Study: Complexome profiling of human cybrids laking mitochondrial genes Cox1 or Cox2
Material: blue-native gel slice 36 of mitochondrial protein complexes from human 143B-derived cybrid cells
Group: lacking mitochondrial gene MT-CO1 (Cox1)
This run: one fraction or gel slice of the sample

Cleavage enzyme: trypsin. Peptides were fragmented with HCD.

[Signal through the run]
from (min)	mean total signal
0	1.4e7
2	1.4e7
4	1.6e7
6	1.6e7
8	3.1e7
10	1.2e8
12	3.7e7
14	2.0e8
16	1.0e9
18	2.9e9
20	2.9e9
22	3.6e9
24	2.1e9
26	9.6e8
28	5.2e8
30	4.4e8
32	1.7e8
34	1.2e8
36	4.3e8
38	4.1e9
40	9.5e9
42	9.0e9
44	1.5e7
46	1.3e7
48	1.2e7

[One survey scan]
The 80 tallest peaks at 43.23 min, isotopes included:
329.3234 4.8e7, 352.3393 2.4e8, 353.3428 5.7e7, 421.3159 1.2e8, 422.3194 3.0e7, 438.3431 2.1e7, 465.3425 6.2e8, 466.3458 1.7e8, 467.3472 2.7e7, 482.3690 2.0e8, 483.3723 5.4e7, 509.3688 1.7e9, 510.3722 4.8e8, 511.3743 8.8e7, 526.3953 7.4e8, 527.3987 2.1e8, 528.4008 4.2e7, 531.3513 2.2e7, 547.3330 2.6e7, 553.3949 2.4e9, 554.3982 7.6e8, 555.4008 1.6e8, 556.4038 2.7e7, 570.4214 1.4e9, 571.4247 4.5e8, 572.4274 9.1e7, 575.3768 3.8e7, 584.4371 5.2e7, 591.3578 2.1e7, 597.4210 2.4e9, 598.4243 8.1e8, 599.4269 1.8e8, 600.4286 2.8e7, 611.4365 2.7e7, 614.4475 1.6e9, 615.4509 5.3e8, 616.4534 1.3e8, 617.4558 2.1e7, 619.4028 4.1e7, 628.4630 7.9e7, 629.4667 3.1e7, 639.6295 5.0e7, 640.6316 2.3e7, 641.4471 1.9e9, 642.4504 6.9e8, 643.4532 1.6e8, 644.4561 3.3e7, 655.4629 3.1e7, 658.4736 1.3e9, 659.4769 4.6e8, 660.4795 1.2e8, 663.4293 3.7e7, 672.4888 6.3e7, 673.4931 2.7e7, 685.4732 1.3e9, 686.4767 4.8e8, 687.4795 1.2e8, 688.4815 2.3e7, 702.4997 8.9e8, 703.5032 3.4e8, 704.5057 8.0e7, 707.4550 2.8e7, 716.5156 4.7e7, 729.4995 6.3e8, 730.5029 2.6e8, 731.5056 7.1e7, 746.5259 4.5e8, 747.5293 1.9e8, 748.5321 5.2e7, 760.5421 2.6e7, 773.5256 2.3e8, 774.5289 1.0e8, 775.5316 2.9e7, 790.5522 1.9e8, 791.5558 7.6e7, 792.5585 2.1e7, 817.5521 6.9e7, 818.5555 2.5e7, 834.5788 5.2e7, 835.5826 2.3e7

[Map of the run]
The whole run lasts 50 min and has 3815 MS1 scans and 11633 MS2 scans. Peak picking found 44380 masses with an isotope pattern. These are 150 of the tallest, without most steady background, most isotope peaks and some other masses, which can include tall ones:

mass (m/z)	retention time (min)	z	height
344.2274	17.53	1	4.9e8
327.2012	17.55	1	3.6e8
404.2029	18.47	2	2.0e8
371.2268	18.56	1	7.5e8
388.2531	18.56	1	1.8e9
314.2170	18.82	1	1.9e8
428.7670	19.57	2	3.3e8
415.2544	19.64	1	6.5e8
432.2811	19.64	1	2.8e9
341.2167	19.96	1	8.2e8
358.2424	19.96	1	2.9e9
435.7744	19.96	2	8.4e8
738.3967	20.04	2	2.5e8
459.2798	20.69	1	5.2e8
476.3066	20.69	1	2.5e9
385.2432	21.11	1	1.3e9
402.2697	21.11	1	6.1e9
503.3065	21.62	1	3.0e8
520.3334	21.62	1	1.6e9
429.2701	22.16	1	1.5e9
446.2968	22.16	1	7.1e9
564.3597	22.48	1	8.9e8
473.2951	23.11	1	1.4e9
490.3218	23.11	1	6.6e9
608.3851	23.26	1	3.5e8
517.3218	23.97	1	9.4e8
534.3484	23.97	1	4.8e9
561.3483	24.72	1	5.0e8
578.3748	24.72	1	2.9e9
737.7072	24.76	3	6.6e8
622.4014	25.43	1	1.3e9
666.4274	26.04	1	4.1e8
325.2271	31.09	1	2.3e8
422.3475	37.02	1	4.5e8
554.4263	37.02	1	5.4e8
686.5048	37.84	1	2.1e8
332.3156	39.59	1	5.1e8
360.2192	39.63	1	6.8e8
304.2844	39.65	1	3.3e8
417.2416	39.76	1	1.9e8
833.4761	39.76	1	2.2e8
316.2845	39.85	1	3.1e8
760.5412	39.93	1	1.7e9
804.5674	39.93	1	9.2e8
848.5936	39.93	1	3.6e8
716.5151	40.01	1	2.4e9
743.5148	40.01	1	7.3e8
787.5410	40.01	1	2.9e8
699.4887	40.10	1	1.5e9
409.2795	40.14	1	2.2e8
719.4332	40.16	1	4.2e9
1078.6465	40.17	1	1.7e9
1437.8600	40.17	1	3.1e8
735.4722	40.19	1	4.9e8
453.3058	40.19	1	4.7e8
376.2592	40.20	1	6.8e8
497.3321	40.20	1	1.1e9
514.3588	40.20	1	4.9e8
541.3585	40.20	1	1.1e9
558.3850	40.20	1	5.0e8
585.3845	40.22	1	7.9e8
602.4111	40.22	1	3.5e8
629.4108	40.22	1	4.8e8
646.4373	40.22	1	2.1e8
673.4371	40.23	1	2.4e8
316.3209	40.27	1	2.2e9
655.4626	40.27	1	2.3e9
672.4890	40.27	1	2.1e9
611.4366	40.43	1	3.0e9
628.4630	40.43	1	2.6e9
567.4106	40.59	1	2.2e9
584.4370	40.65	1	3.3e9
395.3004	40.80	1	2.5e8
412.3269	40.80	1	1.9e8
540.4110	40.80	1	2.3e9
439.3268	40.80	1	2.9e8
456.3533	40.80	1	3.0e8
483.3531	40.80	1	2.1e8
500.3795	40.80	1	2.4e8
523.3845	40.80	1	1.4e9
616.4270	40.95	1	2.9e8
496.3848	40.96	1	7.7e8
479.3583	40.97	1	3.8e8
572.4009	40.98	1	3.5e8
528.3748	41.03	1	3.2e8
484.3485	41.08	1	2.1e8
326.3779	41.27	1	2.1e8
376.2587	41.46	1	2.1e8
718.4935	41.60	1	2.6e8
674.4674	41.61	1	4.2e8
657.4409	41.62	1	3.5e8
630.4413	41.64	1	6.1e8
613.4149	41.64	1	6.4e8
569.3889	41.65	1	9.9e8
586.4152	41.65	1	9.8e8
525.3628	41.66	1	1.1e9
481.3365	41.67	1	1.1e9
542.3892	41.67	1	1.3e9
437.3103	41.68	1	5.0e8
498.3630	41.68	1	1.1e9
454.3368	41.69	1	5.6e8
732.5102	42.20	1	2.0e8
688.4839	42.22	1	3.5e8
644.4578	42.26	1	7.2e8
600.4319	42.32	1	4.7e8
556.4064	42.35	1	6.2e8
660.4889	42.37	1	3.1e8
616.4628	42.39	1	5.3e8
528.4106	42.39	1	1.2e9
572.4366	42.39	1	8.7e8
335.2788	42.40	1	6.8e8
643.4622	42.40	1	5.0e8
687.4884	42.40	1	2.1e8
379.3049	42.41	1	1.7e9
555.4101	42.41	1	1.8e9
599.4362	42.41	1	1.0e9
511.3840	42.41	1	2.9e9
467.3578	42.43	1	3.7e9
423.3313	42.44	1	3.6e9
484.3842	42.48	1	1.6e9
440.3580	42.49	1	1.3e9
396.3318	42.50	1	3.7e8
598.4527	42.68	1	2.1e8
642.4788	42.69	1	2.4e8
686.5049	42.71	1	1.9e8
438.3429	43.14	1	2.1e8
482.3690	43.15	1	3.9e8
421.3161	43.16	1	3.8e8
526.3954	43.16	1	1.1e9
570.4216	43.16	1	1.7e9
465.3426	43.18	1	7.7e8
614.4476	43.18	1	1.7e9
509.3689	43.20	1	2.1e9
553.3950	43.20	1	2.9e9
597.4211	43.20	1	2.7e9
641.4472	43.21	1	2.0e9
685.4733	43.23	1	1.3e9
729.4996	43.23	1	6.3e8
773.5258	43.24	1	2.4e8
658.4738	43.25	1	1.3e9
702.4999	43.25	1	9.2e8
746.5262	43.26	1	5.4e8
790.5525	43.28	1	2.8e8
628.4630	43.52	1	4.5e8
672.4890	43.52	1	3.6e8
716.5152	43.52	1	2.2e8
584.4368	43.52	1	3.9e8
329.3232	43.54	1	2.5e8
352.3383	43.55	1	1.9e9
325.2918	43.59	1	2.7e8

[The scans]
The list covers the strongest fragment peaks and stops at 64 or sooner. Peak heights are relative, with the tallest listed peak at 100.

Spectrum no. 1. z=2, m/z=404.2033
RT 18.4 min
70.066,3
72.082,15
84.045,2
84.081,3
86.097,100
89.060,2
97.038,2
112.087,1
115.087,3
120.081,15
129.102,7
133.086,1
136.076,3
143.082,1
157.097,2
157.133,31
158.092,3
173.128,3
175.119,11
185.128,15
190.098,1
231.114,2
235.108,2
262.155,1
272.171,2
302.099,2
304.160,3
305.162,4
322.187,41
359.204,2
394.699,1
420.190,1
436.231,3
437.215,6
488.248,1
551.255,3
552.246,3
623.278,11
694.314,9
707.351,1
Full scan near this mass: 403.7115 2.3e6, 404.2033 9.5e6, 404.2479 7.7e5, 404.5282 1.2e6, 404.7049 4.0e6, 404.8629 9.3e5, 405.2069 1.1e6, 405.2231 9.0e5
Call: LAADDFR
ID confidence: firm
Other candidates: nothing close
Fragment matches:
86.097	imm(L/I)
322.187	y2
157.133	a2
185.128	b2
120.081	imm(F)
623.278	y5
175.119	y1
694.314	y6
437.215	y3
305.162	y2-NH3
552.246	y4
115.087	int(AA-CO)
158.092	y1-NH3
302.099	int(ADD)
112.087	imm(R-NH3)
143.082	int(AA)
420.190	y3-NH3

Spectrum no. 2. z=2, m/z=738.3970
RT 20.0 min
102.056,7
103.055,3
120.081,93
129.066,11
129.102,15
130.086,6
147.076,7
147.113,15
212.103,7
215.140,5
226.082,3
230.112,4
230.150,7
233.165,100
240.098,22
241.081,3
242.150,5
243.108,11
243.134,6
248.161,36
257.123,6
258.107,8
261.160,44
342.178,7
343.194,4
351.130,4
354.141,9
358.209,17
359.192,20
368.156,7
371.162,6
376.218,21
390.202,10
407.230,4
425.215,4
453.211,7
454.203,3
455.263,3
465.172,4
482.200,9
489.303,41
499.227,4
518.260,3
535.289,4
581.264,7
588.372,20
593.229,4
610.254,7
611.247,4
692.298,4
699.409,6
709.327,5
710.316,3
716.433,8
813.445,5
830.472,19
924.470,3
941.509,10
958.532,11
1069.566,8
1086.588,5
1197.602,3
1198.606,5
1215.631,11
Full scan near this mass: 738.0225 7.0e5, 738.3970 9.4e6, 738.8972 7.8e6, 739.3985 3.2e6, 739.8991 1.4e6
Call: FLEQQNQVLQTK
ID confidence: firm
Other candidates: nothing close
Fragment matches:
233.165	a2
120.081	imm(F)
261.160	b2
489.303	y4
248.161	y2
240.098	int(EQ-H2O)
376.218	y3
588.372	y5
359.192	y3-NH3
830.472	y7
358.209	y3-H2O
147.113	y1
129.102	y1-H2O
958.532	y8
1215.631	y10
243.108	int(QN)
941.509	y8-NH3
390.202	b3
716.433	y6
258.107	int(EQ)
1069.566	y9-NH3
212.103	int(QT-H2O)
230.150	y2-H2O
102.056	imm(E)
342.178	int(NQV)
243.134	int(LE)
257.123	int(QQ)
699.409	y6-NH3
130.086	y1-NH3
1086.588	y9
813.445	y7-NH3
215.140	int(LE-CO)
242.150	int(LQ)
1198.606	y10-NH3
535.289	y9-NH3²⁺
230.112	int(QT)
499.227	int(QQNQ)
407.230	y7-NH3²⁺
518.260	b4
455.263	int(NQVL)

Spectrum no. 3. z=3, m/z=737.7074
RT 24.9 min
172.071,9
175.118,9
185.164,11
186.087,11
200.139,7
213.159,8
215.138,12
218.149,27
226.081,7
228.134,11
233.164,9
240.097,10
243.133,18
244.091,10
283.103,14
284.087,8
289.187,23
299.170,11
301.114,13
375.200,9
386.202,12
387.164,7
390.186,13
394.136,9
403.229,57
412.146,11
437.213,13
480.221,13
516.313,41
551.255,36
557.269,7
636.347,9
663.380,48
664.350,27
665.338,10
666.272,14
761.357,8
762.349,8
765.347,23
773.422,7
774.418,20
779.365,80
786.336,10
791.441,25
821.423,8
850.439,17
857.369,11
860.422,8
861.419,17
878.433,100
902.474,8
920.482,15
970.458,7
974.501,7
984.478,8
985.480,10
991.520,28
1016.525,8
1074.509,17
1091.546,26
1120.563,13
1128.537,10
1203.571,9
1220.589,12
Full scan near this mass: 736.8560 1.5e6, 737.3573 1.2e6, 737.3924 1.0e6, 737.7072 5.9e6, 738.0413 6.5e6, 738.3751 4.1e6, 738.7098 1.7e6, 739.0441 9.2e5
Call: LGEHNIDVLEGNEQFINAAK
ID confidence: firm
Other candidates: nothing close
Fragment matches:
878.433	b8
779.365	b7
403.229	y4
663.380	y6
516.313	y5
551.255	b5
991.520	b9
218.149	y2
1091.546	y10
791.441	y7
289.187	y3
774.418	y7-NH3
243.133	int(LE)
1074.509	y10-NH3
850.439	a8
920.482	y8
283.103	int(EGN-H2O)
437.213	b4
301.114	int(EGN)
480.221	int(HNID)
1120.563	b10
390.186	b7²⁺
1220.589	y11
215.138	int(LE-CO)
386.202	y4-NH3
185.164	int(VL-CO)
299.170	int(INA)
228.134	int(NI)
186.087	int(NA)
244.091	int(NE)
1203.571	y11-NH3
375.200	int(FIN)
172.071	int(GN)
902.474	y8-H2O
761.357	b7-H2O
860.422	b8-H2O
213.159	int(VL)
200.139	y2-H2O
226.081	int(NE-H2O)
974.501	b9-NH3

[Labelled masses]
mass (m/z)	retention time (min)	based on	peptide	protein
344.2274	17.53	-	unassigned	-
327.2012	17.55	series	likely a PEG-type polymer or detergent, one of a series with steps of C2H4O	-
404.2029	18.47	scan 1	LAADDFR	KRT10 (or a close relative), a contaminant
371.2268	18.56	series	likely a PEG-type polymer or detergent, one of a series with steps of C2H4O	-
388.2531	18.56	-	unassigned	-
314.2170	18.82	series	likely a PEG-type polymer or detergent, one of a series with steps of C2H4O	-
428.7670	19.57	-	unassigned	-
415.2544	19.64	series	likely a PEG-type polymer or detergent, one of a series with steps of C2H4O	-
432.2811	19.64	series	likely a PEG-type polymer or detergent, one of a series with steps of C2H4O	-
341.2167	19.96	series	likely a PEG-type polymer or detergent, one of a series with steps of C2H4O	-
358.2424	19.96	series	likely a PEG-type polymer or detergent, one of a series with steps of C2H4O	-
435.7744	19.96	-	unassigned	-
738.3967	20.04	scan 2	FLEQQNQVLQTK	KRT1 (or a close relative), a contaminant
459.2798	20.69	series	likely a PEG-type polymer or detergent, one of a series with steps of C2H4O	-
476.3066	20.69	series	likely a PEG-type polymer or detergent, one of a series with steps of C2H4O	-
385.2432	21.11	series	likely a PEG-type polymer or detergent, one of a series with steps of C2H4O	-
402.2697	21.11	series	likely a PEG-type polymer or detergent, one of a series with steps of C2H4O	-
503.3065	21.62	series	likely a PEG-type polymer or detergent, one of a series with steps of C2H4O	-
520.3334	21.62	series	likely a PEG-type polymer or detergent, one of a series with steps of C2H4O	-
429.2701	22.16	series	likely a PEG-type polymer or detergent, one of a series with steps of C2H4O	-
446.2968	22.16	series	likely a PEG-type polymer or detergent, one of a series with steps of C2H4O	-
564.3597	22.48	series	likely a PEG-type polymer or detergent, one of a series with steps of C2H4O	-
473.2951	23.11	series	likely a PEG-type polymer or detergent, one of a series with steps of C2H4O	-
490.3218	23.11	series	likely a PEG-type polymer or detergent, one of a series with steps of C2H4O	-
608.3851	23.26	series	likely a PEG-type polymer or detergent, one of a series with steps of C2H4O	-
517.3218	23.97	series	likely a PEG-type polymer or detergent, one of a series with steps of C2H4O	-
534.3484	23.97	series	likely a PEG-type polymer or detergent, one of a series with steps of C2H4O	-
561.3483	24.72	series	likely a PEG-type polymer or detergent, one of a series with steps of C2H4O	-
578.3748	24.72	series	likely a PEG-type polymer or detergent, one of a series with steps of C2H4O	-
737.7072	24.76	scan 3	LGEHNIDVLEGNEQFINAAK	Trypsin (P00761) of Sus scrofa, a contaminant
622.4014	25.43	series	likely a PEG-type polymer or detergent, one of a series with steps of C2H4O	-
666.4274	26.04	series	likely a PEG-type polymer or detergent, one of a series with steps of C2H4O	-
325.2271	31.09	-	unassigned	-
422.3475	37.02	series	likely a PEG-type polymer or detergent, one of a series with steps of C2H4O	-
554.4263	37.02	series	likely a PEG-type polymer or detergent, one of a series with steps of C2H4O	-
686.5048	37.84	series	likely a PEG-type polymer or detergent, one of a series with steps of C2H4O	-
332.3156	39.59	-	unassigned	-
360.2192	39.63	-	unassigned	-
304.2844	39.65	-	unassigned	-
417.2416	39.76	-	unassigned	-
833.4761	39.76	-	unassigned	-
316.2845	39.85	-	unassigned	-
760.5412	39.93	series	likely a PEG-type polymer or detergent, one of a series with steps of C2H4O	-
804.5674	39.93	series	likely a PEG-type polymer or detergent, one of a series with steps of C2H4O	-
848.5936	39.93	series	likely a PEG-type polymer or detergent, one of a series with steps of C2H4O	-
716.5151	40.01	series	likely a PEG-type polymer or detergent, one of a series with steps of C2H4O	-
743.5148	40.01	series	likely a PEG-type polymer or detergent, one of a series with steps of C2H4O	-
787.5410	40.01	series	likely a PEG-type polymer or detergent, one of a series with steps of C2H4O	-
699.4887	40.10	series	likely a PEG-type polymer or detergent, one of a series with steps of C2H4O	-
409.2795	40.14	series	likely a PEG-type polymer or detergent, one of a series with steps of C2H4O	-
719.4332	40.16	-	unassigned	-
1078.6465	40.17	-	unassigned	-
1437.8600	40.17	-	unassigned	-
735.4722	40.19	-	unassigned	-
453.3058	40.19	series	likely a PEG-type polymer or detergent, one of a series with steps of C2H4O	-
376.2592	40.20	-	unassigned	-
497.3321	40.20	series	likely a PEG-type polymer or detergent, one of a series with steps of C2H4O	-
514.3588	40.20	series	likely a PEG-type polymer or detergent, one of a series with steps of C2H4O	-
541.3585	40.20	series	likely a PEG-type polymer or detergent, one of a series with steps of C2H4O	-
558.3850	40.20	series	likely a PEG-type polymer or detergent, one of a series with steps of C2H4O	-
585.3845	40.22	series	likely a PEG-type polymer or detergent, one of a series with steps of C2H4O	-
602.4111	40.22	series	likely a PEG-type polymer or detergent, one of a series with steps of C2H4O	-
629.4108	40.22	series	likely a PEG-type polymer or detergent, one of a series with steps of C2H4O	-
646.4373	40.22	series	likely a PEG-type polymer or detergent, one of a series with steps of C2H4O	-
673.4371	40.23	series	likely a PEG-type polymer or detergent, one of a series with steps of C2H4O	-
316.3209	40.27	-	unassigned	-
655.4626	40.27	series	likely a PEG-type polymer or detergent, one of a series with steps of C2H4O	-
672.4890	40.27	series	likely a PEG-type polymer or detergent, one of a series with steps of C2H4O	-
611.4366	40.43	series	likely a PEG-type polymer or detergent, one of a series with steps of C2H4O	-
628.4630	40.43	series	likely a PEG-type polymer or detergent, one of a series with steps of C2H4O	-
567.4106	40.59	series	likely a PEG-type polymer or detergent, one of a series with steps of C2H4O	-
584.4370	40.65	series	likely a PEG-type polymer or detergent, one of a series with steps of C2H4O	-
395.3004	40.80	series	likely a PEG-type polymer or detergent, one of a series with steps of C2H4O	-
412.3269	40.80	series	likely a PEG-type polymer or detergent, one of a series with steps of C2H4O	-
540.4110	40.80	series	likely a PEG-type polymer or detergent, one of a series with steps of C2H4O	-
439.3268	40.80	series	likely a PEG-type polymer or detergent, one of a series with steps of C2H4O	-
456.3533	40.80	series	likely a PEG-type polymer or detergent, one of a series with steps of C2H4O	-
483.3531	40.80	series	likely a PEG-type polymer or detergent, one of a series with steps of C2H4O	-
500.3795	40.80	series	likely a PEG-type polymer or detergent, one of a series with steps of C2H4O	-
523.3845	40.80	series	likely a PEG-type polymer or detergent, one of a series with steps of C2H4O	-
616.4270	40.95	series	likely a PEG-type polymer or detergent, one of a series with steps of C2H4O	-
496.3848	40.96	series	likely a PEG-type polymer or detergent, one of a series with steps of C2H4O	-
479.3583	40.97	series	likely a PEG-type polymer or detergent, one of a series with steps of C2H4O	-
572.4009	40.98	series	likely a PEG-type polymer or detergent, one of a series with steps of C2H4O	-
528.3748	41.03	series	likely a PEG-type polymer or detergent, one of a series with steps of C2H4O	-
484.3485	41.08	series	likely a PEG-type polymer or detergent, one of a series with steps of C2H4O	-
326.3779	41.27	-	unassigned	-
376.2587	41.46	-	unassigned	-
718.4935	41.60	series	likely a PEG-type polymer or detergent, one of a series with steps of C2H4O	-
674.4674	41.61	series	likely a PEG-type polymer or detergent, one of a series with steps of C2H4O	-
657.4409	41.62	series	likely a PEG-type polymer or detergent, one of a series with steps of C2H4O	-
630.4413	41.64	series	likely a PEG-type polymer or detergent, one of a series with steps of C2H4O	-
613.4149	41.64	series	likely a PEG-type polymer or detergent, one of a series with steps of C2H4O	-
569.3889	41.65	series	likely a PEG-type polymer or detergent, one of a series with steps of C2H4O	-
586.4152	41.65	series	likely a PEG-type polymer or detergent, one of a series with steps of C2H4O	-
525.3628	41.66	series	likely a PEG-type polymer or detergent, one of a series with steps of C2H4O	-
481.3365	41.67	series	likely a PEG-type polymer or detergent, one of a series with steps of C2H4O	-
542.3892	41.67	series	likely a PEG-type polymer or detergent, one of a series with steps of C2H4O	-
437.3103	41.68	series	likely a PEG-type polymer or detergent, one of a series with steps of C2H4O	-
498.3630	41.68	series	likely a PEG-type polymer or detergent, one of a series with steps of C2H4O	-
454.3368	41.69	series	likely a PEG-type polymer or detergent, one of a series with steps of C2H4O	-
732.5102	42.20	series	likely a PEG-type polymer or detergent, one of a series with steps of C2H4O	-
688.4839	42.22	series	likely a PEG-type polymer or detergent, one of a series with steps of C2H4O	-
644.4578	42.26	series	likely a PEG-type polymer or detergent, one of a series with steps of C2H4O	-
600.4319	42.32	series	likely a PEG-type polymer or detergent, one of a series with steps of C2H4O	-
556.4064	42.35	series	likely a PEG-type polymer or detergent, one of a series with steps of C2H4O	-
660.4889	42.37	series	likely a PEG-type polymer or detergent, one of a series with steps of C2H4O	-
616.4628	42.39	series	likely a PEG-type polymer or detergent, one of a series with steps of C2H4O	-
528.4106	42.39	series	likely a PEG-type polymer or detergent, one of a series with steps of C2H4O	-
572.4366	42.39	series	likely a PEG-type polymer or detergent, one of a series with steps of C2H4O	-
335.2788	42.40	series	likely a PEG-type polymer or detergent, one of a series with steps of C2H4O	-
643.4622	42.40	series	likely a PEG-type polymer or detergent, one of a series with steps of C2H4O	-
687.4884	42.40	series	likely a PEG-type polymer or detergent, one of a series with steps of C2H4O	-
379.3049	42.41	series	likely a PEG-type polymer or detergent, one of a series with steps of C2H4O	-
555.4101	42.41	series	likely a PEG-type polymer or detergent, one of a series with steps of C2H4O	-
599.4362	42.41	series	likely a PEG-type polymer or detergent, one of a series with steps of C2H4O	-
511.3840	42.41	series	likely a PEG-type polymer or detergent, one of a series with steps of C2H4O	-
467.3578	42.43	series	likely a PEG-type polymer or detergent, one of a series with steps of C2H4O	-
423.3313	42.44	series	likely a PEG-type polymer or detergent, one of a series with steps of C2H4O	-
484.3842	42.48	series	likely a PEG-type polymer or detergent, one of a series with steps of C2H4O	-
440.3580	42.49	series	likely a PEG-type polymer or detergent, one of a series with steps of C2H4O	-
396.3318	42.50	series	likely a PEG-type polymer or detergent, one of a series with steps of C2H4O	-
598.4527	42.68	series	likely a PEG-type polymer or detergent, one of a series with steps of C2H4O	-
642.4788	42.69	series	likely a PEG-type polymer or detergent, one of a series with steps of C2H4O	-
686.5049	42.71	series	likely a PEG-type polymer or detergent, one of a series with steps of C2H4O	-
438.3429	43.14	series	likely a PEG-type polymer or detergent, one of a series with steps of C2H4O	-
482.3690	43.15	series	likely a PEG-type polymer or detergent, one of a series with steps of C2H4O	-
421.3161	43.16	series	likely a PEG-type polymer or detergent, one of a series with steps of C2H4O	-
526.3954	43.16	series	likely a PEG-type polymer or detergent, one of a series with steps of C2H4O	-
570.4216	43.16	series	likely a PEG-type polymer or detergent, one of a series with steps of C2H4O	-
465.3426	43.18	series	likely a PEG-type polymer or detergent, one of a series with steps of C2H4O	-
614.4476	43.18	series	likely a PEG-type polymer or detergent, one of a series with steps of C2H4O	-
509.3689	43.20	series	likely a PEG-type polymer or detergent, one of a series with steps of C2H4O	-
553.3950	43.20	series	likely a PEG-type polymer or detergent, one of a series with steps of C2H4O	-
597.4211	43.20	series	likely a PEG-type polymer or detergent, one of a series with steps of C2H4O	-
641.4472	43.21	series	likely a PEG-type polymer or detergent, one of a series with steps of C2H4O	-
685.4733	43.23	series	likely a PEG-type polymer or detergent, one of a series with steps of C2H4O	-
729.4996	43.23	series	likely a PEG-type polymer or detergent, one of a series with steps of C2H4O	-
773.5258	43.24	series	likely a PEG-type polymer or detergent, one of a series with steps of C2H4O	-
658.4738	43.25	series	likely a PEG-type polymer or detergent, one of a series with steps of C2H4O	-
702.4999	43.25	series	likely a PEG-type polymer or detergent, one of a series with steps of C2H4O	-
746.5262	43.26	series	likely a PEG-type polymer or detergent, one of a series with steps of C2H4O	-
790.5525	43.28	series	likely a PEG-type polymer or detergent, one of a series with steps of C2H4O	-
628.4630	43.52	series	likely a PEG-type polymer or detergent, one of a series with steps of C2H4O	-
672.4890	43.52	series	likely a PEG-type polymer or detergent, one of a series with steps of C2H4O	-
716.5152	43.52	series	likely a PEG-type polymer or detergent, one of a series with steps of C2H4O	-
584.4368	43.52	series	likely a PEG-type polymer or detergent, one of a series with steps of C2H4O	-
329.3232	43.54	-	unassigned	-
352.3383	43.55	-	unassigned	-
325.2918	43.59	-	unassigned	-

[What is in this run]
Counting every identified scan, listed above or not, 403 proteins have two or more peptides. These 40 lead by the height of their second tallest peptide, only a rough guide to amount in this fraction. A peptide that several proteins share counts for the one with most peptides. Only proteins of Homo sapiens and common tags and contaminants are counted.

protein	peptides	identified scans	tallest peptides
Trypsin (P00761, Sus scrofa), a common contaminant	9	30	1.2e9 6.6e8 5.4e8
Keratin, type I cytoskeletal 10 (KRT10, P13645), a common contaminant	31	59	2.2e8 2.0e8 1.6e8
Glyceraldehyde-3-phosphate dehydrogenase (GAPDH, P04406)	18	33	1.6e8 1.4e8 1.0e8
Non-selective voltage-gated ion channel VDAC2 (VDAC2, P45880)	10	18	1.4e8 1.3e8 1.2e8
T-complex protein 1 subunit theta (CCT8, P50990)	31	43	1.3e8 1.2e8 9.2e7
Hexokinase-1 (HK1, P19367)	47	69	1.2e8 1.1e8 1.1e8
Calnexin (CANX, P27824)	30	54	1.4e8 1.1e8 9.5e7
Keratin, type II cytoskeletal 1 (KRT1, P04264), a common contaminant	25	45	2.5e8 1.0e8 7.7e7
T-complex protein 1 subunit alpha (TCP1, P17987)	31	46	1.1e8 9.2e7 8.2e7
T-complex protein 1 subunit gamma (CCT3, P49368)	28	36	1.2e8 8.9e7 8.9e7
Triosephosphate isomerase (TPI1, P60174)	17	25	1.6e8 8.9e7 4.9e7
T-complex protein 1 subunit delta (CCT4, P50991)	27	43	1.1e8 8.2e7 7.4e7
Keratin, type II cytoskeletal 2 epidermal (KRT2, P35908), a common contaminant	24	30	8.3e7 7.8e7 6.7e7
Early endosome antigen 1 (EEA1, Q15075)	74	126	7.9e7 7.7e7 7.6e7
Filamin-A (FLNA, P21333)	93	146	7.5e7 7.2e7 6.7e7
T-complex protein 1 subunit zeta (CCT6A, P40227)	23	40	1.7e8 7.1e7 6.8e7
Non-selective voltage-gated ion channel VDAC1 (VDAC1, P21796)	17	32	6.8e7 6.3e7 5.9e7
T-complex protein 1 subunit eta (CCT7, Q99832)	37	58	9.9e7 6.1e7 5.1e7
MICOS complex subunit MIC60 (IMMT, Q16891)	37	57	6.0e7 6.0e7 5.4e7
Serine hydroxymethyltransferase, mitochondrial (SHMT2, P34897)	22	31	8.0e7 5.4e7 5.2e7
Dolichyl-diphosphooligosaccharide--protein glycosyltransferase subunit 1 (RPN1, P04843)	34	52	5.2e7 5.1e7 5.1e7
T-complex protein 1 subunit epsilon (CCT5, P48643)	26	40	6.3e7 5.1e7 3.0e7
Dolichyl-diphosphooligosaccharide--protein glycosyltransferase 48 kDa subunit (DDOST, P39656)	14	19	6.4e7 4.8e7 4.6e7
T-complex protein 1 subunit beta (CCT2, P78371)	34	57	1.1e8 4.5e7 4.4e7
Dolichyl-diphosphooligosaccharide--protein glycosyltransferase subunit DAD1 (DAD1, P61803)	3	4	4.8e7 4.5e7 3.7e7
Dolichyl-diphosphooligosaccharide--protein glycosyltransferase subunit 2 (RPN2, P04844)	28	43	6.7e7 4.2e7 3.6e7
MICOS complex subunit MIC19 (CHCHD3, Q9NX63)	10	13	5.3e7 4.0e7 2.6e7
Heat shock cognate 71 kDa protein (HSPA8, P11142)	21	28	4.0e7 3.9e7 3.3e7
Dolichyl-diphosphooligosaccharide--protein glycosyltransferase subunit STT3A (STT3A, P46977)	17	20	4.3e7 3.5e7 3.2e7
Endoplasmic reticulum chaperone BiP (HSPA5, P11021)	30	44	6.8e7 3.3e7 3.1e7
Filamin-C (FLNC, Q14315)	21	23	4.1e7 3.1e7 8.9e6
Annexin A2 (ANXA2, P07355)	21	28	4.9e7 3.0e7 2.6e7
ATP synthase F(1) complex subunit alpha, mitochondrial (ATP5F1A, P25705)	17	18	2.7e7 2.6e7 2.5e7
Cytoplasmic dynein 1 light intermediate chain 1 (DYNC1LI1, Q9Y6G9)	10	12	1.3e8 2.6e7 7.1e6
Keratin, type I cytoskeletal 9 (KRT9, P35527), a common contaminant	17	22	4.6e7 2.5e7 2.2e7
Non-selective voltage-gated ion channel VDAC3 (VDAC3, Q9Y277)	10	12	2.6e7 2.5e7 1.3e7
Prohibitin-2 (PHB2, Q99623)	12	15	2.6e7 2.4e7 1.8e7
Peroxisomal membrane protein PEX14 (PEX14, O75381)	9	11	3.8e7 2.3e7 1.0e7
Neutrophil defensin 3 (DEFA3, P59666) (or a close relative)	3	4	4.2e7 2.3e7 4.6e6
Cytoplasmic dynein 1 heavy chain 1 (DYNC1H1, Q14204)	166	204	2.2e7 2.2e7 2.2e7